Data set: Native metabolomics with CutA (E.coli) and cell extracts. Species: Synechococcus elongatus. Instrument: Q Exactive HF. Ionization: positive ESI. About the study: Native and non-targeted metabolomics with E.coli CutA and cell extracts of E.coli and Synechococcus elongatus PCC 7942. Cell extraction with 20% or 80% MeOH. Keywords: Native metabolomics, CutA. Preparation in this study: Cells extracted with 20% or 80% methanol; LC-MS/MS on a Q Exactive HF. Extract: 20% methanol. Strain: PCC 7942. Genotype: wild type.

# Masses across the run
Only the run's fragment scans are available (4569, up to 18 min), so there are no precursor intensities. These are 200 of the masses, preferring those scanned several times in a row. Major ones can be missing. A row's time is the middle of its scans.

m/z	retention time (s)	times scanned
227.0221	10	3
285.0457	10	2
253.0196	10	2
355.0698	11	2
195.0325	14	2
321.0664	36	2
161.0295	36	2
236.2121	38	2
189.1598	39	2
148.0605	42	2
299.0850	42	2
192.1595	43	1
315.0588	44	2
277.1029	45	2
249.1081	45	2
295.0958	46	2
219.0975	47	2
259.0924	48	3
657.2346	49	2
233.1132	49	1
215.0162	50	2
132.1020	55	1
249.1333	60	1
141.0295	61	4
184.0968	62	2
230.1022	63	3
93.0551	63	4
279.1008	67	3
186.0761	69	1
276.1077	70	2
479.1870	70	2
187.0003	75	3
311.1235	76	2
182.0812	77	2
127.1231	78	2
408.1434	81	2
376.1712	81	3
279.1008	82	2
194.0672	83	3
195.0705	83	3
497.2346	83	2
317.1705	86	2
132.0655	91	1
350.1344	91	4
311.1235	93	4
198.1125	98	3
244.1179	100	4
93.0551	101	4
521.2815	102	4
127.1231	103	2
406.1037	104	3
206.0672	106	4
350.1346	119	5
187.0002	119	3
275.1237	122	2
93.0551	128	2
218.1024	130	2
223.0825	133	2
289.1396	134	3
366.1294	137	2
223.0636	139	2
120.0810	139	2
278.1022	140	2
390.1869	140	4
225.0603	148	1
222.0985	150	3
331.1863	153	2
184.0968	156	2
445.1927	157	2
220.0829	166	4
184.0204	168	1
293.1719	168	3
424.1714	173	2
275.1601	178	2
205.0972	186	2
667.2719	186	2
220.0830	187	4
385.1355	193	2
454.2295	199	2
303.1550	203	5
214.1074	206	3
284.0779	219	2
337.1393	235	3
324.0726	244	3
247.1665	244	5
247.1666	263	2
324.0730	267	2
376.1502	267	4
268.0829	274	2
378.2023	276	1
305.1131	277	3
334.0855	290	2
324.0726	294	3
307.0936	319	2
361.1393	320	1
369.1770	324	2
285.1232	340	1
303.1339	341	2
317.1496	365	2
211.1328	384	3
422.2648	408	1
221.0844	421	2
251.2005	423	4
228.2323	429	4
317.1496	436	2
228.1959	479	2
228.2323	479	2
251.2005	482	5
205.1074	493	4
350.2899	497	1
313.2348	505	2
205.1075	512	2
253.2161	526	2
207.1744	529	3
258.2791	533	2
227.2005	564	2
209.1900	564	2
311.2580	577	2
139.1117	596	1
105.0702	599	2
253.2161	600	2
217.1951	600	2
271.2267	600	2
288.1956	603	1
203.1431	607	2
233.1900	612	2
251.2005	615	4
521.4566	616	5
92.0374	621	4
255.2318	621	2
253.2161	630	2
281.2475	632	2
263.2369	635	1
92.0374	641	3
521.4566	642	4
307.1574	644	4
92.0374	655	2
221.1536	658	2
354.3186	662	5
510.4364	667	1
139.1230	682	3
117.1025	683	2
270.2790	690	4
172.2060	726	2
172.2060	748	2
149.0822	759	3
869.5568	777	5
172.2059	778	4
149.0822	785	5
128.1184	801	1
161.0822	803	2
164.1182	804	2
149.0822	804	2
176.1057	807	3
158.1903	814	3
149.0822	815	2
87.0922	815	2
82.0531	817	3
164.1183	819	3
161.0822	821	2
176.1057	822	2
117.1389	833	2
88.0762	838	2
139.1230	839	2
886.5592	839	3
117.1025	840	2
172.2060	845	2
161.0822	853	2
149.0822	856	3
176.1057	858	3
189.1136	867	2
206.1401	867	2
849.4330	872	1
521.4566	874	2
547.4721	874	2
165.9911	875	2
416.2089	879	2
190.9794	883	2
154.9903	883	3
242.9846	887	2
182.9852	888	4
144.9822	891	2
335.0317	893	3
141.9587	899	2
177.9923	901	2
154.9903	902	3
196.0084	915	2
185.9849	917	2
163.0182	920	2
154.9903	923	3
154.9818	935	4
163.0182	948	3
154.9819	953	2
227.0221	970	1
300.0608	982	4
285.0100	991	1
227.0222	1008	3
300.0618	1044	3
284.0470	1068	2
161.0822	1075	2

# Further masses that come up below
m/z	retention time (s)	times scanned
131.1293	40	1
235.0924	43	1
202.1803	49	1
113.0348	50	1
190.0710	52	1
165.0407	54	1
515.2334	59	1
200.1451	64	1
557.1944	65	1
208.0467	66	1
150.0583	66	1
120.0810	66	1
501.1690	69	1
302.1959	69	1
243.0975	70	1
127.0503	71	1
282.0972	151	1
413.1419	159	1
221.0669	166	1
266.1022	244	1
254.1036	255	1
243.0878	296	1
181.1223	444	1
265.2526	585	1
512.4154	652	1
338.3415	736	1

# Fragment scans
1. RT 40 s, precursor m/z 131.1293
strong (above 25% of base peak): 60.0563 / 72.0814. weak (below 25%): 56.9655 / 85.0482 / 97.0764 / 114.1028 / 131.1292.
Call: Agmatine, N=C(N)NCCCCN; C5H14N4, [M+H]+. No standard was run.
Structure candidates for C5H14N4 [M+H]+, most likely first:
- Agmatine, N=C(N)NCCCCN: 0.95
- not listed: 0.05
Peak assignments:
- m/z 131.1292 C5H15N4+ (precursor)
- m/z 114.1028 C5H12N3+ (loss of NH3)
- m/z 72.0814 C4H10N+ (loss of CH5N3)

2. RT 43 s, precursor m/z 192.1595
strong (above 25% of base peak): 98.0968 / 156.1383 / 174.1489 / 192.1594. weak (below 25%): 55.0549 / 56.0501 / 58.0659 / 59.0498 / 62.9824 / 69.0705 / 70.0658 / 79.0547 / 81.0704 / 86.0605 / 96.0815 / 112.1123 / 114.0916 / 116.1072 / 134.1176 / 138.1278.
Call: [M+H]+ of Triisopropanolamine (C9H21NO3); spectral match. CC(O)CN(CC(C)O)CC(C)O.
Peak assignments:
- m/z 192.1594 C9H22NO3+ (precursor)
- m/z 174.1489 C9H20NO2+ (loss of H2O)
- m/z 156.1383 C9H18NO+ (loss of 2 H2O)
- m/z 138.1278 C9H16N+ (loss of 3 H2O)
- m/z 116.1072 C6H14NO+ (loss of C3H8O2)
- m/z 114.0916 C6H12NO+
- m/z 98.0968 C6H12N+
- m/z 96.0815 C6H10N+
- m/z 81.0704 C6H9+
- m/z 59.0498 C3H7O+ (loss of C6H15NO2)

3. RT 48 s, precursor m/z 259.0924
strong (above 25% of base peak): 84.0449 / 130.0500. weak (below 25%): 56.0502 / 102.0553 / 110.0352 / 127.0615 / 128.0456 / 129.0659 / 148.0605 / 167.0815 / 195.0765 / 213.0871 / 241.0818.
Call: Tentatively Glu-glu, NC(CCC(=O)O)C(=O)NC(CCC(=O)O)C(=O)O or a related isomer (C10H16N2O7, [M+H-H2O]+).
Peak assignments:
- m/z 241.0818 C10H13N2O5+ (loss of H2O)
- m/z 148.0605 C5H10NO4+ (loss of C5H5NO2)
- m/z 130.0500 C5H8NO3+ (loss of C5H7NO3)
- m/z 102.0553 C4H8NO2+ (loss of C6H7NO4)
- m/z 84.0449 C4H6NO+ (loss of C6H9NO5)

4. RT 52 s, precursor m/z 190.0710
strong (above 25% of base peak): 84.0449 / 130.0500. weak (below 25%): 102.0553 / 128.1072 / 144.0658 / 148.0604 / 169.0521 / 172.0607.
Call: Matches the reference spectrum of N-acetyl-dl-glutamic acid. Formula C7H11NO5, ion [M+H]+, structure C(C)(=O)NC(CCC(=O)O)C(=O)O.
Peak assignments:
- m/z 172.0607 C7H10NO4+ (loss of H2O)
- m/z 148.0604 C5H10NO4+ (loss of C2H2O)
- m/z 144.0658 C6H10NO3+ (loss of CH2O2)
- m/z 130.0500 C5H8NO3+ (loss of C2H4O2)
- m/z 102.0553 C4H8NO2+ (loss of C3H4O3)
- m/z 84.0449 C4H6NO+ (loss of C3H6O4)

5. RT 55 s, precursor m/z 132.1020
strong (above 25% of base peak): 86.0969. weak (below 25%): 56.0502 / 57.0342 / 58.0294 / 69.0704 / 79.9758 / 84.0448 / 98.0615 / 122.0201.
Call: Tentatively Leucine, CC(C)CC(N)C(=O)O or a related isomer (C6H13NO2, [M+H]+). Class: Carboxylic acids and derivatives.
Peak assignments:
- m/z 86.0969 C5H12N+ (loss of CH2O2)
- m/z 84.0448 C4H6NO+
- m/z 69.0704 C5H9+ (loss of CH5NO2)
- m/z 58.0294 C2H4NO+ (loss of C4H10O)
- m/z 57.0342 C3H5O+ (loss of C3H9NO)

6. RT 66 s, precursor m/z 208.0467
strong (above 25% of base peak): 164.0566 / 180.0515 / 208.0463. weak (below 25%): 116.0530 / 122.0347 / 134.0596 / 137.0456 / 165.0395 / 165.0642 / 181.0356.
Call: Pterin-6-carboxylic acid, C7H5N5O3, [M+H]+, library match (level 2). SMILES Nc1nc(=O)c2nc(C(=O)O)cnc2[nH]1.
Peak assignments:
- m/z 208.0463 C7H6N5O3+ (precursor)
- m/z 181.0356 C6H5N4O3+ (loss of HCN)
- m/z 180.0515 C6H6N5O2+ (loss of CO)
- m/z 164.0566 C6H6N5O+ (loss of CO2)
- m/z 137.0456 C5H5N4O+ (loss of C2HNO2)
- m/z 122.0347 C5H4N3O+ (loss of C2H2N2O2)

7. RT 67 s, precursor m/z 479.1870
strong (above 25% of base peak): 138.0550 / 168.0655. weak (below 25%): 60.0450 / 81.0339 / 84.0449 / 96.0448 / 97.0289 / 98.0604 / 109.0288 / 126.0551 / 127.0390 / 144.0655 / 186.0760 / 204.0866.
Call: Likely (NAG)(NAM)-None, CC(=O)NC1C(OC2C(CO)OC(O)C(NC(C)=O)C2OC(C)C(=O)O)OC(CO)C(O)C1O or a close isomer (C19H32N2O13, [M+H-H2O]+).
Structure candidates, most likely first:
- (NAG)(NAM)-None, CC(=O)NC1C(OC2C(CO)OC(O)C(NC(C)=O)C2OC(C)C(=O)O)OC(CO)C(O)C1O as [M+H-H2O]+: 0.48
- (NAG)(anNAM)-None, CC(=O)NC1C(OC2C3COC(O3)C(NC(C)=O)C2OC(C)C(=O)O)OC(CO)C(O)C1O as [M+H]+: 0.07
- beta-MurNAc-(1->4)-GlcpNAc, CC(=O)NC1C(O)OC(CO)C(OC2OC(CO)C(O)C(OC(C)C(=O)O)C2NC(C)=O)C1O as [M+H-H2O]+: 0.07
- CC(=O)NC1C(OC(=O)C(C)OC2C(O)C(CO)OC(O)C2NC(C)=O)OC(CO)C(O)C1O as [M+H-H2O]+: 0.03
- not listed: 0.35
Peak assignments:
- m/z 204.0866 C8H14NO5+
- m/z 186.0760 C8H12NO4+
- m/z 168.0655 C8H10NO3+
- m/z 144.0655 C6H10NO3+
- m/z 138.0550 C7H8NO2+
- m/z 126.0551 C6H8NO2+
- m/z 98.0604 C5H8NO+
- m/z 84.0449 C4H6NO+

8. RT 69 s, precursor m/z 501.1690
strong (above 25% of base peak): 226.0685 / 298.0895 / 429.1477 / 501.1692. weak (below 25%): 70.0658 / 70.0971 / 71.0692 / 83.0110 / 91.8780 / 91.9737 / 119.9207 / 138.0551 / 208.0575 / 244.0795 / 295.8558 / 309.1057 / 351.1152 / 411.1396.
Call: Likely (NAG)(anNAM)-None, CC(=O)NC1C(OC2C3COC(O3)C(NC(C)=O)C2OC(C)C(=O)O)OC(CO)C(O)C1O or a close isomer (C19H30N2O12, [M+Na]+).
Structure candidates for C19H30N2O12 [M+Na]+, most likely first:
- (NAG)(anNAM)-None, CC(=O)NC1C(OC2C3COC(O3)C(NC(C)=O)C2OC(C)C(=O)O)OC(CO)C(O)C1O: 0.38
- not listed: 0.62
Peak assignments:
- m/z 501.1692 C19H30N2NaO12+ (precursor)
- m/z 429.1477 C16H26N2NaO10+ (loss of C3H4O2)
- m/z 411.1396 C18H23N2O9+
- m/z 309.1057 C12H18N2NaO6+ (loss of C7H12O6)
- m/z 298.0895 C11H17NNaO7+
- m/z 244.0795 C8H15NNaO6+
- m/z 226.0685 C8H13NNaO5+
- m/z 208.0575 C8H11NNaO4+
- m/z 138.0551 C7H8NO2+
- m/z 70.0658 C4H8N+

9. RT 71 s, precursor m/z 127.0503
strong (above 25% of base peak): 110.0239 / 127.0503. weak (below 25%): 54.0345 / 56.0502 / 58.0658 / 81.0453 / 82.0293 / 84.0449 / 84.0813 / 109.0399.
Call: C5H6N2O2, seen as [M+H]+. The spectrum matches Thymine, Cc1c[nH]c(=O)[nH]c1=O (MSI level 2).
Peak assignments:
- m/z 127.0503 C5H7N2O2+ (precursor)
- m/z 110.0239 C5H4NO2+ (loss of NH3)
- m/z 109.0399 C5H5N2O+ (loss of H2O)
- m/z 84.0449 C4H6NO+ (loss of HNCO)
- m/z 82.0293 C4H4NO+ (loss of CH3NO)
- m/z 81.0453 C4H5N2+ (loss of CH2O2)
- m/z 56.0502 C3H6N+ (loss of C2HNO2)
- m/z 54.0345 C3H4N+ (loss of C2H3NO2)

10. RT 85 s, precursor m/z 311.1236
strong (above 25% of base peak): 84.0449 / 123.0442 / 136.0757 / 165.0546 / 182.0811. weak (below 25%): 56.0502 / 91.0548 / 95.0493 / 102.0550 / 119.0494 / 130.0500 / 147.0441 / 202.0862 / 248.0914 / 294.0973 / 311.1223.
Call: Neutral formula C14H18N2O6 ([M+H]+); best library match Glutamyltyrosine, SMILES NC(CCC(=O)NC(Cc1ccc(O)cc1)C(=O)O)C(=O)O.
Peak assignments:
- m/z 311.1223 C14H19N2O6+ (precursor)
- m/z 294.0973 C14H16NO6+ (loss of NH3)
- m/z 248.0914 C13H14NO4+ (loss of CH5NO2)
- m/z 202.0862 C12H12NO2+ (loss of C2H7NO4)
- m/z 182.0811 C9H12NO3+ (loss of C5H7NO3)
- m/z 165.0546 C9H9O3+ (loss of C5H10N2O3)
- m/z 147.0441 C9H7O2+ (loss of C5H12N2O4)
- m/z 136.0757 C8H10NO+ tyrosine immonium
- m/z 130.0500 C5H8NO3+ (loss of C9H11NO3)
- m/z 123.0442 C7H7O2+ (loss of C7H12N2O4)
- m/z 119.0494 C8H7O+ (loss of C6H12N2O5)
- m/z 95.0493 C6H7O+
- m/z 91.0548 C7H7+ benzyl/tropylium
- m/z 84.0449 C4H6NO+

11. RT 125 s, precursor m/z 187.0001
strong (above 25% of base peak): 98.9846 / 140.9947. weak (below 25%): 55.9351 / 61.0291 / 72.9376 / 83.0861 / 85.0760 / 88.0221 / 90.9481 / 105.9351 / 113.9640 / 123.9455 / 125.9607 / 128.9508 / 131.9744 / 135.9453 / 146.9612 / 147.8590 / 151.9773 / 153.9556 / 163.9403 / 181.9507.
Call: Likely 3-phosphoglyceric acid, O=C(O)C(O)COP(=O)(O)O (C3H7O7P, [M+H]+).
Structure candidates for C3H7O7P [M+H]+, most likely first:
- 3-phosphoglyceric acid, O=C(O)C(O)COP(=O)(O)O: 0.74
- 2-phosphoglyceric acid, O=C(O)C(CO)OP(=O)(O)O: 0.07
- not listed: 0.19
Peak assignments:
- m/z 140.9947 C2H6O5P+ (loss of CH2O2)
- m/z 98.9846 H4O4P+ (loss of C3H4O3)

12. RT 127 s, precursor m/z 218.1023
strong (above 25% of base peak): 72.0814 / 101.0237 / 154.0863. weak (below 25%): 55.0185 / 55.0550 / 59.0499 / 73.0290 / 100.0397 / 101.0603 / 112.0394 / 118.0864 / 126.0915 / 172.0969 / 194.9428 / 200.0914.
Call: Tentatively 2-(3-carboxypropanoylamino)-3-methylbutanoic acid, CC(C)C(NC(=O)CCC(=O)O)C(=O)O or a related isomer (C9H15NO5, [M+H]+). Class: Carboxylic acids and derivatives.
Structure candidates for C9H15NO5 [M+H]+, most likely first:
- 2-(3-carboxypropanoylamino)-3-methylbutanoic acid, CC(C)C(NC(=O)CCC(=O)O)C(=O)O: 0.42
- not listed: 0.58
Peak assignments:
- m/z 200.0914 C9H14NO4+ (loss of H2O)
- m/z 172.0969 C8H14NO3+ (loss of CH2O2)
- m/z 154.0863 C8H12NO2+ (loss of CH2O2 + H2O)
- m/z 118.0864 C5H12NO2+ (loss of C4H4O3)
- m/z 101.0237 C4H5O3+ (loss of C5H11NO2)
- m/z 100.0397 C4H6NO2+ (loss of C5H10O3)
- m/z 73.0290 C3H5O2+ (loss of C6H11NO3)
- m/z 72.0814 C4H10N+ (loss of C5H6O5)
- m/z 55.0550 C4H7+ (loss of C5H9NO5)
- m/z 55.0185 C3H3O+ (loss of C6H13NO4)

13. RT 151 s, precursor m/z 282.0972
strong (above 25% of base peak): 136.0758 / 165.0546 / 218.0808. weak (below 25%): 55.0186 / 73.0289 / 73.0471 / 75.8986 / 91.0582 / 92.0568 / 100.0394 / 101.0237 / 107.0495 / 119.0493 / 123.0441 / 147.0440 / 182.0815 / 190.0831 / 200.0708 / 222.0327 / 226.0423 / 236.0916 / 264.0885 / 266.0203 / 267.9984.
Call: Likely O=C(O)CCC(=O)NC(Cc1ccc(O)cc1)C(=O)O (C13H15NO6, [M+H]+). Class: Carboxylic acids and derivatives.
Structure candidates for C13H15NO6 [M+H]+, most likely first:
- O=C(O)CCC(=O)NC(Cc1ccc(O)cc1)C(=O)O: 0.73
- not listed: 0.27
Peak assignments:
- m/z 236.0916 C12H14NO4+ (loss of CH2O2)
- m/z 218.0808 C12H12NO3+ (loss of CH2O2 + H2O)
- m/z 200.0708 C12H10NO2+
- m/z 182.0815 C9H12NO3+ (loss of C4H4O3)
- m/z 165.0546 C9H9O3+ (loss of C4H7NO3)
- m/z 147.0440 C9H7O2+ (loss of C4H9NO4)
- m/z 136.0758 C8H10NO+ tyrosine immonium
- m/z 123.0441 C7H7O2+ (loss of C6H9NO4)
- m/z 119.0493 C8H7O+ (loss of C5H9NO5)
- m/z 101.0237 C4H5O3+ (loss of C9H11NO3)
- m/z 100.0394 C4H6NO2+ (loss of C9H10O4)
- m/z 73.0289 C3H5O2+

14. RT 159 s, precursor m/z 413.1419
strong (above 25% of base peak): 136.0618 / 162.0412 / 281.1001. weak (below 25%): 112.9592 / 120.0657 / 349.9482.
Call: Tentatively N6-Threonylcarbamoyladenosine, CC(O)C(NC(=O)Nc1ncnc2c1ncn2C1OC(CO)C(O)C1O)C(=O)O (C15H20N6O8, [M+H]+).
Structure candidates for C15H20N6O8 [M+H]+, most likely first:
- N6-Threonylcarbamoyladenosine, CC(O)C(NC(=O)Nc1ncnc2c1ncn2C1OC(CO)C(O)C1O)C(=O)O: 0.50
- not listed: 0.50
Peak assignments:
- m/z 281.1001 C10H13N6O4+ (loss of C5H8O4)
- m/z 162.0412 C6H4N5O+
- m/z 136.0618 C5H6N5+
- m/z 120.0657 C4H10NO3+

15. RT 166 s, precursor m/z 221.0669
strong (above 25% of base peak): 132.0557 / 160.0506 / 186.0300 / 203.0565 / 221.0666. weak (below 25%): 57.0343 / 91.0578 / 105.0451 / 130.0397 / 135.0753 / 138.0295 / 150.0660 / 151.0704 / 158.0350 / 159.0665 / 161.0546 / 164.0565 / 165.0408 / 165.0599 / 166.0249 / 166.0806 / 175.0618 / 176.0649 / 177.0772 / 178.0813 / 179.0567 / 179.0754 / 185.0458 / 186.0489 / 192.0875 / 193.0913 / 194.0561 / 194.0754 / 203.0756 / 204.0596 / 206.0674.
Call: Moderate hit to 6-propionylpteridine-2,4(1H,3H)-dione, CCC(=O)c1cnc2[nH]c(=O)[nH]c(=O)c2n1; C9H8N4O3 as [M+H]+. The formula is firmer than the structure.
Peak assignments:
- m/z 221.0666 C9H9N4O3+ (precursor)
- m/z 203.0565 C9H7N4O2+ (loss of H2O)
- m/z 194.0561 C8H8N3O3+ (loss of HCN)
- m/z 185.0458 C9H5N4O+ (loss of 2 H2O)
- m/z 179.0567 C7H7N4O2+ (loss of C2H2O)
- m/z 166.0249 C6H4N3O3+ (loss of C3H5N)
- m/z 165.0408 C6H5N4O2+ (loss of C3H4O)
- m/z 160.0506 C8H6N3O+ (loss of CH3NO2)
- m/z 159.0665 C8H7N4+ (loss of CH2O3)
- m/z 150.0660 C7H8N3O+ (loss of C2HNO2)
- m/z 138.0295 C5H4N3O2+ (loss of C4H5NO)
- m/z 132.0557 C7H6N3+ (loss of C2H3NO3)
- m/z 130.0397 C7H4N3+ (loss of C2H5NO3)
- m/z 105.0451 C6H5N2+ (loss of C3H4N2O3)
- m/z 57.0343 C3H5O+ (loss of C6H4N4O2)

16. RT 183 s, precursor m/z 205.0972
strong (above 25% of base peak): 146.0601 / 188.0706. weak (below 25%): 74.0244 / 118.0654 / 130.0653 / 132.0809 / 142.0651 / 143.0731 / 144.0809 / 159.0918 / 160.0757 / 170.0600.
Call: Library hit: Tryptophan; C11H12N2O2; [M+H]+; O=C(O)C(N)Cc1c[nH]c2ccccc12. The isomer O=C(O)CNCc1c[nH]c2ccccc12 fits about as well.
Peak assignments:
- m/z 188.0706 C11H10NO2+ (loss of NH3)
- m/z 170.0600 C11H8NO+ (loss of H2O + NH3)
- m/z 160.0757 C10H10NO+ (loss of CH3NO)
- m/z 159.0918 C10H11N2+ (loss of CH2O2)
- m/z 146.0601 C9H8NO+ (loss of C2H5NO)
- m/z 144.0809 C10H10N+ (loss of CH3NO2)
- m/z 142.0651 C10H8N+ (loss of CH5NO2)
- m/z 132.0809 C9H10N+ (loss of C2H3NO2)
- m/z 130.0653 C9H8N+ (loss of C2H5NO2)
- m/z 118.0654 C8H8N+ (loss of C3H5NO2)
- m/z 74.0244 C2H4NO2+ (loss of C9H9N)

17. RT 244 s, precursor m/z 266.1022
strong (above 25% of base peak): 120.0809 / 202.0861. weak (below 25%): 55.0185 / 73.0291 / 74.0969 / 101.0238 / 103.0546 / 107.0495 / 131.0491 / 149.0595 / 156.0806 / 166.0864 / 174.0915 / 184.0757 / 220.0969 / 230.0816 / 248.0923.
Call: Tentatively N-succinyl-phenylalanine, O=C(O)CCC(=O)NC(Cc1ccccc1)C(=O)O or a related isomer (C13H15NO5, [M+H]+). Class: Carboxylic acids and derivatives.
Structure candidates for C13H15NO5 [M+H]+, most likely first:
- N-succinyl-phenylalanine, O=C(O)CCC(=O)NC(Cc1ccccc1)C(=O)O: 0.43
- not listed: 0.57
Peak assignments:
- m/z 202.0861 C12H12NO2+ (loss of CH2O2 + H2O)
- m/z 166.0864 C9H12NO2+ (loss of C4H4O3)
- m/z 131.0491 C9H7O+ (loss of C4H9NO4)
- m/z 120.0809 C8H10N+ (loss of C5H6O5)
- m/z 103.0546 C8H7+ (loss of C5H9NO5)
- m/z 101.0238 C4H5O3+ (loss of C9H11NO2)

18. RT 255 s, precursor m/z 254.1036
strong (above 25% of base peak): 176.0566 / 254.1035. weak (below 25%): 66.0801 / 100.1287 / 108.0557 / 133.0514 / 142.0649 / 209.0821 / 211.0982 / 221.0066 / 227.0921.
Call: Tentatively 2-amino-6-benzyl-3H-pteridin-4-one, Nc1nc2ncc(Cc3ccccc3)nc2c(=O)[nH]1 or a related isomer (C13H11N5O, [M+H]+).
Structure candidates for C13H11N5O [M+H]+, most likely first:
- 2-amino-6-benzyl-3H-pteridin-4-one, Nc1nc2ncc(Cc3ccccc3)nc2c(=O)[nH]1: 0.36
- 2-amino-7-benzyl-3H-pteridin-4-one, Nc1nc2nc(Cc3ccccc3)cnc2c(=O)[nH]1: 0.04
- O=C1NC(c2ccccc2)C2Cn3ncnc3N=C12: 0.04
- not listed: 0.56
Peak assignments:
- m/z 254.1035 C13H12N5O+ (precursor)
- m/z 227.0921 C12H11N4O+ (loss of HCN)
- m/z 211.0982 C12H11N4+ (loss of HNCO)
- m/z 209.0821 C12H9N4+ (loss of CH3NO)
- m/z 176.0566 C7H6N5O+ (loss of C6H6)
- m/z 142.0649 C10H8N+ (loss of C3H4N4O)
- m/z 133.0514 C6H5N4+ (loss of C7H7NO)
- m/z 108.0557 C5H6N3+ (loss of C8H6N2O)

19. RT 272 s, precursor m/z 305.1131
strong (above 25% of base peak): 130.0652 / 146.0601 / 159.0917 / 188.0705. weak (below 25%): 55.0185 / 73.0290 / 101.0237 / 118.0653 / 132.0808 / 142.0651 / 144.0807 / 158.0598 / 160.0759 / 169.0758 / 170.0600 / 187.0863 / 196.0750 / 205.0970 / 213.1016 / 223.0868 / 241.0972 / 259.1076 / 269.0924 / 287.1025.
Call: Level 2: 2-(3-carboxypropanoylamino)-3-indol-3-ylpropanoic acid | C15H16N2O5 | [M+H]+ | O=C(O)CCC(=O)NC(Cc1c[nH]c2ccccc12)C(=O)O.
Peak assignments:
- m/z 287.1025 C15H15N2O4+ (loss of H2O)
- m/z 269.0924 C15H13N2O3+ (loss of 2 H2O)
- m/z 259.1076 C14H15N2O3+ (loss of CH2O2)
- m/z 241.0972 C14H13N2O2+ (loss of CH2O2 + H2O)
- m/z 223.0868 C14H11N2O+
- m/z 213.1016 C13H13N2O+ (loss of C2H4O4)
- m/z 205.0970 C11H13N2O2+ (loss of C4H4O3)
- m/z 196.0750 C13H10NO+ (loss of C2H7NO4)
- m/z 188.0705 C11H10NO2+ (loss of C4H7NO3)
- m/z 187.0863 C11H11N2O+ (loss of C4H6O4)
- m/z 170.0600 C11H8NO+ (loss of C4H9NO4)
- m/z 169.0758 C11H9N2+ (loss of C4H8O5)
- m/z 160.0759 C10H10NO+ (loss of C5H7NO4)
- m/z 159.0917 C10H11N2+ tryptophan immonium
- m/z 158.0598 C10H8NO+ (loss of C5H9NO4)
- m/z 146.0601 C9H8NO+ (loss of C6H9NO4)
- m/z 144.0807 C10H10N+ (loss of C5H7NO5)
- m/z 142.0651 C10H8N+ (loss of C5H9NO5)
- m/z 132.0808 C9H10N+ (loss of C6H7NO5)
- m/z 130.0652 C9H8N+ indolylmethyl (quinolinium)
- m/z 118.0653 C8H8N+ (loss of C7H9NO5)
- m/z 101.0237 C4H5O3+
- m/z 73.0290 C3H5O2+
- m/z 55.0185 C3H3O+

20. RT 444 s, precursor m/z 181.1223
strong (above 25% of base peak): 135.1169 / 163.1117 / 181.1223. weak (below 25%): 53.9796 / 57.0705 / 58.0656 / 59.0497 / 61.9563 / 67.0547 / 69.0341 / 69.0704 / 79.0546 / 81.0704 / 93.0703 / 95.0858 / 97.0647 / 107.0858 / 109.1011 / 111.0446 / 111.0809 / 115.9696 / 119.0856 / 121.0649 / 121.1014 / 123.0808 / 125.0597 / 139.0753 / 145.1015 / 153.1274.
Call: [M+H]+, C11H16O2, CC1(C)CCCC2(C)OC(=O)C=C12, Dihydroactinidiolide [level 2].
Peak assignments:
- m/z 181.1223 C11H17O2+ (precursor)
- m/z 163.1117 C11H15O+ (loss of H2O)
- m/z 153.1274 C10H17O+ (loss of CO)
- m/z 145.1015 C11H13+ (loss of 2 H2O)
- m/z 139.0753 C8H11O2+ (loss of C3H6)
- m/z 135.1169 C10H15+ (loss of CH2O2)
- m/z 125.0597 C7H9O2+ (loss of C4H8)
- m/z 123.0808 C8H11O+ (loss of C3H6O)
- m/z 121.1014 C9H13+ (loss of C2H4O2)
- m/z 121.0649 C8H9O+ (loss of C3H8O)
- m/z 119.0856 C9H11+ (loss of C2H6O2)
- m/z 111.0446 C6H7O2+ (loss of C5H10)
- m/z 109.1011 C8H13+ (loss of C3H4O2)
- m/z 107.0858 C8H11+ (loss of C3H6O2)
- m/z 97.0647 C6H9O+ (loss of C5H8O)
- m/z 95.0858 C7H11+ (loss of C4H6O2)
- m/z 93.0703 C7H9+ (loss of C4H8O2)
- m/z 81.0704 C6H9+ (loss of C5H8O2)
- m/z 79.0546 C6H7+ (loss of C5H10O2)
- m/z 69.0704 C5H9+ (loss of C6H8O2)
- m/z 69.0341 C4H5O+ (loss of C7H12O)
- m/z 67.0547 C5H7+ (loss of C6H10O2)
- m/z 59.0497 C3H7O+ (loss of C8H10O)
- m/z 57.0705 C4H9+ (loss of C7H8O2)

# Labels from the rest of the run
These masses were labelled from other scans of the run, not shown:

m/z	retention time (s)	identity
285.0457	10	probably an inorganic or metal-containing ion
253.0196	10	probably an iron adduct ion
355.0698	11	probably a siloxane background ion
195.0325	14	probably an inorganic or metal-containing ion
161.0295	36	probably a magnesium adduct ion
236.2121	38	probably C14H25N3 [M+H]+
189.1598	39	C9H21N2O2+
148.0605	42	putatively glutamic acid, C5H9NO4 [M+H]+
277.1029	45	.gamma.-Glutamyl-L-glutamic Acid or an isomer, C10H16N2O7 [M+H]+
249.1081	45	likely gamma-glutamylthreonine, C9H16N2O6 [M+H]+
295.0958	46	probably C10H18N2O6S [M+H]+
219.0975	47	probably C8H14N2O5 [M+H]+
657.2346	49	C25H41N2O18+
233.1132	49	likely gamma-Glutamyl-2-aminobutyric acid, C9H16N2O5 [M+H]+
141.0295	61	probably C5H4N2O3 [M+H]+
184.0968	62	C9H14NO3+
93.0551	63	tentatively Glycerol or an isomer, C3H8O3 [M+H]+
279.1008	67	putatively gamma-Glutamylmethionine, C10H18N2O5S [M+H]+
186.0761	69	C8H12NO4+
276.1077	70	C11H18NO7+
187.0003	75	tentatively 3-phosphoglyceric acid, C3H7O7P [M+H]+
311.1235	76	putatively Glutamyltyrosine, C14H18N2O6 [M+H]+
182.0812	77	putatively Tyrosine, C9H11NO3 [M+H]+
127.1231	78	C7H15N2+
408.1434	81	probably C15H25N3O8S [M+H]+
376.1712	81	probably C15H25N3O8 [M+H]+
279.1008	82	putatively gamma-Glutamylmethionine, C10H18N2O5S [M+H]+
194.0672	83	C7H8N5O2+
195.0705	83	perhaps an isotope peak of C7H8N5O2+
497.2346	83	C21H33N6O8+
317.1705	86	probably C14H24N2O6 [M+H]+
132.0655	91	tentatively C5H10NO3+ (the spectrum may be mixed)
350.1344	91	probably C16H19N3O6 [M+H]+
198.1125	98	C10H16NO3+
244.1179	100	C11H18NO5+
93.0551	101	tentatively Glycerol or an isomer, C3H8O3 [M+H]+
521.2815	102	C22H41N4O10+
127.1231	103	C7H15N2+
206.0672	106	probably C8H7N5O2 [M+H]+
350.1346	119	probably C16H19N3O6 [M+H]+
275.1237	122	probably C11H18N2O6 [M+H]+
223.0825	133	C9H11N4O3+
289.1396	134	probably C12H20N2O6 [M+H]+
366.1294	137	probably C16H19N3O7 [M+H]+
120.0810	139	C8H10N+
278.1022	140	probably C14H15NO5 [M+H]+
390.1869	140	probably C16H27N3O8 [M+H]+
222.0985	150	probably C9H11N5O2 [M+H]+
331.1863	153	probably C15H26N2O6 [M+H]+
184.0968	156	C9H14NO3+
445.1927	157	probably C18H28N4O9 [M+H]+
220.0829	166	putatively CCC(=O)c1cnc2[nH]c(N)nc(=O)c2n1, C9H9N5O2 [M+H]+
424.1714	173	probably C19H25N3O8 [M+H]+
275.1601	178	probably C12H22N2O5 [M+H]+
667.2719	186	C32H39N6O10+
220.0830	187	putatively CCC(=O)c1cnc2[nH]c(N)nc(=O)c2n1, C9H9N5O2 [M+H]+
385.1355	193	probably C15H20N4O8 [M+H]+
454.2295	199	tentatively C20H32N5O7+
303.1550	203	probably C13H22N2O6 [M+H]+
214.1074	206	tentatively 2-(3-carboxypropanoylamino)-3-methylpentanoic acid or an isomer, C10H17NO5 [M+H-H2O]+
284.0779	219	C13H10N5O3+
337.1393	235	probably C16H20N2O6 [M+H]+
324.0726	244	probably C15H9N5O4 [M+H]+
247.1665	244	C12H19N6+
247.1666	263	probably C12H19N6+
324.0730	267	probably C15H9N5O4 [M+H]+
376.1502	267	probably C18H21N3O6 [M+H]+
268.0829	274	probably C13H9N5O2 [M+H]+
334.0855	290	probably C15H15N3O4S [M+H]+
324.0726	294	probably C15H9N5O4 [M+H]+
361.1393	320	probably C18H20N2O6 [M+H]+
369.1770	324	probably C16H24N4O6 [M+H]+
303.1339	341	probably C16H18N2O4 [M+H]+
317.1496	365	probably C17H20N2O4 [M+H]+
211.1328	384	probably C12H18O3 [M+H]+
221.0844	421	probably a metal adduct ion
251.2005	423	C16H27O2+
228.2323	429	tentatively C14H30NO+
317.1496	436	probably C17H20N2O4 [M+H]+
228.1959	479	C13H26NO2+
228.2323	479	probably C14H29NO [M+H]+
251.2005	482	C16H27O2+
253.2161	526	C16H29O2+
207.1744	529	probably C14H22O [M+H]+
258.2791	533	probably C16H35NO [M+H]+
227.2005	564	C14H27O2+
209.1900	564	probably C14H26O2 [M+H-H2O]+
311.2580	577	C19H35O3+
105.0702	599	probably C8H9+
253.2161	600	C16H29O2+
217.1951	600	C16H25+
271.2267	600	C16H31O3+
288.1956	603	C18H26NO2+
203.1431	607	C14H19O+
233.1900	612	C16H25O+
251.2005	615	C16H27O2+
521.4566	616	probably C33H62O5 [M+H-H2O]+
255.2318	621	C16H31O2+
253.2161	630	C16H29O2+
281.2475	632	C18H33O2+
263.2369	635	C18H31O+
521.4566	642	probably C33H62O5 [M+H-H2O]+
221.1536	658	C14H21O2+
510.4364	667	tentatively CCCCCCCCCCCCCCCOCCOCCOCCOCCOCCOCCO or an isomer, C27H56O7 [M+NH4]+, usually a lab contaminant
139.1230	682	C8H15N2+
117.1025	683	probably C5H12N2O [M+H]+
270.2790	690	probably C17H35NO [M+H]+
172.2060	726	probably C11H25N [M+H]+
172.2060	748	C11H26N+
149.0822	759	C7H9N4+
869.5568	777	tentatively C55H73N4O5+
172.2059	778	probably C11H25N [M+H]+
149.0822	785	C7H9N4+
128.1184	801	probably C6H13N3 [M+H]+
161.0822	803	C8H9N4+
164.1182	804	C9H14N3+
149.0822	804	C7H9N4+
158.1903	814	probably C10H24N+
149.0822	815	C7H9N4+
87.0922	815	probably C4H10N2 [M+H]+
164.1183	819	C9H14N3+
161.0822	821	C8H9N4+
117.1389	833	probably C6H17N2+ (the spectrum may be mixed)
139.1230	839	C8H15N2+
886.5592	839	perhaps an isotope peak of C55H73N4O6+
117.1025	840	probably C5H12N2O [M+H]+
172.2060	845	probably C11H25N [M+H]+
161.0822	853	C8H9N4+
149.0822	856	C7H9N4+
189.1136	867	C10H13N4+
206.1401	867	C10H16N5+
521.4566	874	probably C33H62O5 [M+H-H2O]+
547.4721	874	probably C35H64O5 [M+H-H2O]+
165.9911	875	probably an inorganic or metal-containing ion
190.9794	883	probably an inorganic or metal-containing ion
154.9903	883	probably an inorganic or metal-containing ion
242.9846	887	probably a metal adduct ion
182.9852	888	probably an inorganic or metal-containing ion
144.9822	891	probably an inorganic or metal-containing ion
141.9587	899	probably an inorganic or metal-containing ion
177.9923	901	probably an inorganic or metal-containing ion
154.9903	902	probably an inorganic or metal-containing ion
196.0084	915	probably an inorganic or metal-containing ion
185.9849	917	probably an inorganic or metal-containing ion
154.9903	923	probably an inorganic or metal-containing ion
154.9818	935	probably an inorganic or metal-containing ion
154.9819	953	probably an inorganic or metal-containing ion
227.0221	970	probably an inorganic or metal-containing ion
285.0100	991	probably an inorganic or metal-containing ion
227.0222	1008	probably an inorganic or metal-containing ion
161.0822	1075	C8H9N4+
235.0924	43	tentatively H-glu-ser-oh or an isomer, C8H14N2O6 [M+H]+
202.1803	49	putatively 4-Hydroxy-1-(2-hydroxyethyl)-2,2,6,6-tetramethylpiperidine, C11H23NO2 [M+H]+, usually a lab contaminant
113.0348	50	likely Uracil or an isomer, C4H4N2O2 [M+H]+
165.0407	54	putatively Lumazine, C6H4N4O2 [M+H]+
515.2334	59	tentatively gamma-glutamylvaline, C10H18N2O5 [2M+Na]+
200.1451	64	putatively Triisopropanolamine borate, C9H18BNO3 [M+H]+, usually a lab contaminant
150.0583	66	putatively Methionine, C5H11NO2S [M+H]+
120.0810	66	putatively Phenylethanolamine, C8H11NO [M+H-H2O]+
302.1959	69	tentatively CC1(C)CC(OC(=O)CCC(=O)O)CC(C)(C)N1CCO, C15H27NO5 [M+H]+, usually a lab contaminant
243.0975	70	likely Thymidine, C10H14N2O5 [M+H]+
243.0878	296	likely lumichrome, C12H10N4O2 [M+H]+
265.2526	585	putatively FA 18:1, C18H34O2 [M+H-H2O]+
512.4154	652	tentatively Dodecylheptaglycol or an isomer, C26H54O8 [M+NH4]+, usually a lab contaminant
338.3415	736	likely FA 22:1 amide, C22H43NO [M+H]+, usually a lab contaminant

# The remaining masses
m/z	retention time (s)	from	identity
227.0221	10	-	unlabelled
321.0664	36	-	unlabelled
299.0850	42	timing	probably [M+Na]+ of the molecule that gives 277.1029 (.gamma.-Glutamyl-L-glutamic Acid or an isomer)
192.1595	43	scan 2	putatively Triisopropanolamine, C9H21NO3 [M+H]+, usually a lab contaminant
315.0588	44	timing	probably [M+K]+ of the molecule that gives 277.1029 (.gamma.-Glutamyl-L-glutamic Acid or an isomer)
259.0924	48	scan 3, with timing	tentatively Glu-glu or an isomer, C10H16N2O7 [M+H-H2O]+, though it may just be [M+H-H2O]+ of the molecule that gives 277.1029 (.gamma.-Glutamyl-L-glutamic Acid or an isomer)
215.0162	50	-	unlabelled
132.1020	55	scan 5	tentatively Leucine or an isomer, C6H13NO2 [M+H]+
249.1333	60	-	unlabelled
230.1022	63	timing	probably [M+H-NH3]+ of the molecule that gives 515.2334 (tentatively gamma-glutamylvaline)
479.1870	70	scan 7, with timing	likely (NAG)(NAM)-None or an isomer, C19H32N2O13 [M+H-H2O]+, though it may just be [M+H]+ of the molecule that gives 501.1690 (likely (NAG)(anNAM)-None or an isomer)
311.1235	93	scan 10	putatively Glutamyltyrosine, C14H18N2O6 [M+H]+
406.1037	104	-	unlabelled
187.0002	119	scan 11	likely 3-phosphoglyceric acid, C3H7O7P [M+H]+
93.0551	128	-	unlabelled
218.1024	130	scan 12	tentatively 2-(3-carboxypropanoylamino)-3-methylbutanoic acid or an isomer, C9H15NO5 [M+H]+
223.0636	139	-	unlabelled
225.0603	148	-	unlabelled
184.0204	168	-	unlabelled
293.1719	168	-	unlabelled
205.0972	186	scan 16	putatively Tryptophan or an isomer, C11H12N2O2 [M+H]+
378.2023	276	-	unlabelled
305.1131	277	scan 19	putatively 2-(3-carboxypropanoylamino)-3-indol-3-ylpropanoic acid, C15H16N2O5 [M+H]+
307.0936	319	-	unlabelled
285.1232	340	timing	probably [M+H-H2O]+ of the molecule that gives 303.1339 (C16H18N2O4)
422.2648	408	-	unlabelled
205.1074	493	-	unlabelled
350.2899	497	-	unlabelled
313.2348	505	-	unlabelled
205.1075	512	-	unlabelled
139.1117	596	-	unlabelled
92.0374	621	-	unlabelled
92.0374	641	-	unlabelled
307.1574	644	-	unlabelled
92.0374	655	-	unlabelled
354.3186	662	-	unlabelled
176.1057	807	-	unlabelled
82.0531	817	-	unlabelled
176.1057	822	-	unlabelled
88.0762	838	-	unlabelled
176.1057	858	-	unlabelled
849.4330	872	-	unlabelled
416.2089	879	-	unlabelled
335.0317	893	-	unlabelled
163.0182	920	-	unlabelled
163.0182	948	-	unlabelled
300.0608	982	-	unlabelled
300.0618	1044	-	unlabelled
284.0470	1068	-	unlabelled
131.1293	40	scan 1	Agmatine, C5H14N4 [M+H]+
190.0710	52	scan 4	putatively N-acetyl-dl-glutamic acid, C7H11NO5 [M+H]+
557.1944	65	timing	probably [2M+H]+ of the molecule that gives 279.1008 (putatively gamma-Glutamylmethionine)
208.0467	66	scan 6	putatively Pterin-6-carboxylic acid, C7H5N5O3 [M+H]+
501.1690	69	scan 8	likely (NAG)(anNAM)-None or an isomer, C19H30N2O12 [M+Na]+
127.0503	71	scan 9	putatively Thymine, C5H6N2O2 [M+H]+
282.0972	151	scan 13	likely O=C(O)CCC(=O)NC(Cc1ccc(O)cc1)C(=O)O, C13H15NO6 [M+H]+
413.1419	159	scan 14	tentatively N6-Threonylcarbamoyladenosine, C15H20N6O8 [M+H]+
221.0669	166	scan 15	tentatively 6-propionylpteridine-2,4(1H,3H)-dione or an isomer, C9H8N4O3 [M+H]+
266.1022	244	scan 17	tentatively N-succinyl-phenylalanine or an isomer, C13H15NO5 [M+H]+
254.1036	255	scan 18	tentatively 2-amino-6-benzyl-3H-pteridin-4-one or an isomer, C13H11N5O [M+H]+
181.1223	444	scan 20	putatively Dihydroactinidiolide, C11H16O2 [M+H]+

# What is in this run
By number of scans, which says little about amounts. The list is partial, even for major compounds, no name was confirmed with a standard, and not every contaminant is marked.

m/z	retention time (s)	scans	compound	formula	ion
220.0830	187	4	putatively CCC(=O)c1cnc2[nH]c(N)nc(=O)c2n1	C9H9N5O2	[M+H]+
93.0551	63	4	tentatively Glycerol or an isomer	C3H8O3	[M+H]+
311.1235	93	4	putatively Glutamyltyrosine	C14H18N2O6	[M+H]+
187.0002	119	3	likely 3-phosphoglyceric acid	C3H7O7P	[M+H]+
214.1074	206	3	tentatively 2-(3-carboxypropanoylamino)-3-methylpentanoic acid or an isomer	C10H17NO5	[M+H-H2O]+
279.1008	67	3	putatively gamma-Glutamylmethionine	C10H18N2O5S	[M+H]+
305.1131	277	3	putatively 2-(3-carboxypropanoylamino)-3-indol-3-ylpropanoic acid	C15H16N2O5	[M+H]+
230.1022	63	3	tentatively gamma-glutamylvaline	C10H18N2O5	probably [M+H-NH3]+
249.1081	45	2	likely gamma-glutamylthreonine	C9H16N2O6	[M+H]+
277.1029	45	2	.gamma.-Glutamyl-L-glutamic Acid or an isomer	C10H16N2O7	[M+H]+
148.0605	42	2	putatively glutamic acid	C5H9NO4	[M+H]+
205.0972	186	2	putatively Tryptophan or an isomer	C11H12N2O2	[M+H]+
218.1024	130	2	tentatively 2-(3-carboxypropanoylamino)-3-methylbutanoic acid or an isomer	C9H15NO5	[M+H]+
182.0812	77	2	putatively Tyrosine	C9H11NO3	[M+H]+
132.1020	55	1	tentatively Leucine or an isomer	C6H13NO2	[M+H]+
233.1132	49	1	likely gamma-Glutamyl-2-aminobutyric acid	C9H16N2O5	[M+H]+
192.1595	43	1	putatively Triisopropanolamine, usually a lab contaminant	C9H21NO3	[M+H]+
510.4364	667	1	tentatively CCCCCCCCCCCCCCCOCCOCCOCCOCCOCCOCCO or an isomer, usually a lab contaminant	C27H56O7	[M+NH4]+
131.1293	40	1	Agmatine	C5H14N4	[M+H]+
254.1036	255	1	tentatively 2-amino-6-benzyl-3H-pteridin-4-one or an isomer	C13H11N5O	[M+H]+
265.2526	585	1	putatively FA 18:1	C18H34O2	[M+H-H2O]+
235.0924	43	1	tentatively H-glu-ser-oh or an isomer	C8H14N2O6	[M+H]+
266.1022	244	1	tentatively N-succinyl-phenylalanine or an isomer	C13H15NO5	[M+H]+
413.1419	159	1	tentatively N6-Threonylcarbamoyladenosine	C15H20N6O8	[M+H]+
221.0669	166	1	tentatively 6-propionylpteridine-2,4(1H,3H)-dione or an isomer	C9H8N4O3	[M+H]+
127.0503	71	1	putatively Thymine	C5H6N2O2	[M+H]+
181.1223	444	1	putatively Dihydroactinidiolide	C11H16O2	[M+H]+
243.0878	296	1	likely lumichrome	C12H10N4O2	[M+H]+
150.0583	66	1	putatively Methionine	C5H11NO2S	[M+H]+
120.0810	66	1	putatively Phenylethanolamine	C8H11NO	[M+H-H2O]+
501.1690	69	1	likely (NAG)(anNAM)-None or an isomer	C19H30N2O12	[M+Na]+
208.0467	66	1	putatively Pterin-6-carboxylic acid	C7H5N5O3	[M+H]+
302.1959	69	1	tentatively CC1(C)CC(OC(=O)CCC(=O)O)CC(C)(C)N1CCO, usually a lab contaminant	C15H27NO5	[M+H]+
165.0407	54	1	putatively Lumazine	C6H4N4O2	[M+H]+
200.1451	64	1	putatively Triisopropanolamine borate, usually a lab contaminant	C9H18BNO3	[M+H]+
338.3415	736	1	likely FA 22:1 amide, usually a lab contaminant	C22H43NO	[M+H]+
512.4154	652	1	tentatively Dodecylheptaglycol or an isomer, usually a lab contaminant	C26H54O8	[M+NH4]+
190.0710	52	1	putatively N-acetyl-dl-glutamic acid	C7H11NO5	[M+H]+
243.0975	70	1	likely Thymidine	C10H14N2O5	[M+H]+
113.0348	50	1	likely Uracil or an isomer	C4H4N2O2	[M+H]+
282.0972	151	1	likely O=C(O)CCC(=O)NC(Cc1ccc(O)cc1)C(=O)O	C13H15NO6	[M+H]+
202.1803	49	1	putatively 4-Hydroxy-1-(2-hydroxyethyl)-2,2,6,6-tetramethylpiperidine, usually a lab contaminant	C11H23NO2	[M+H]+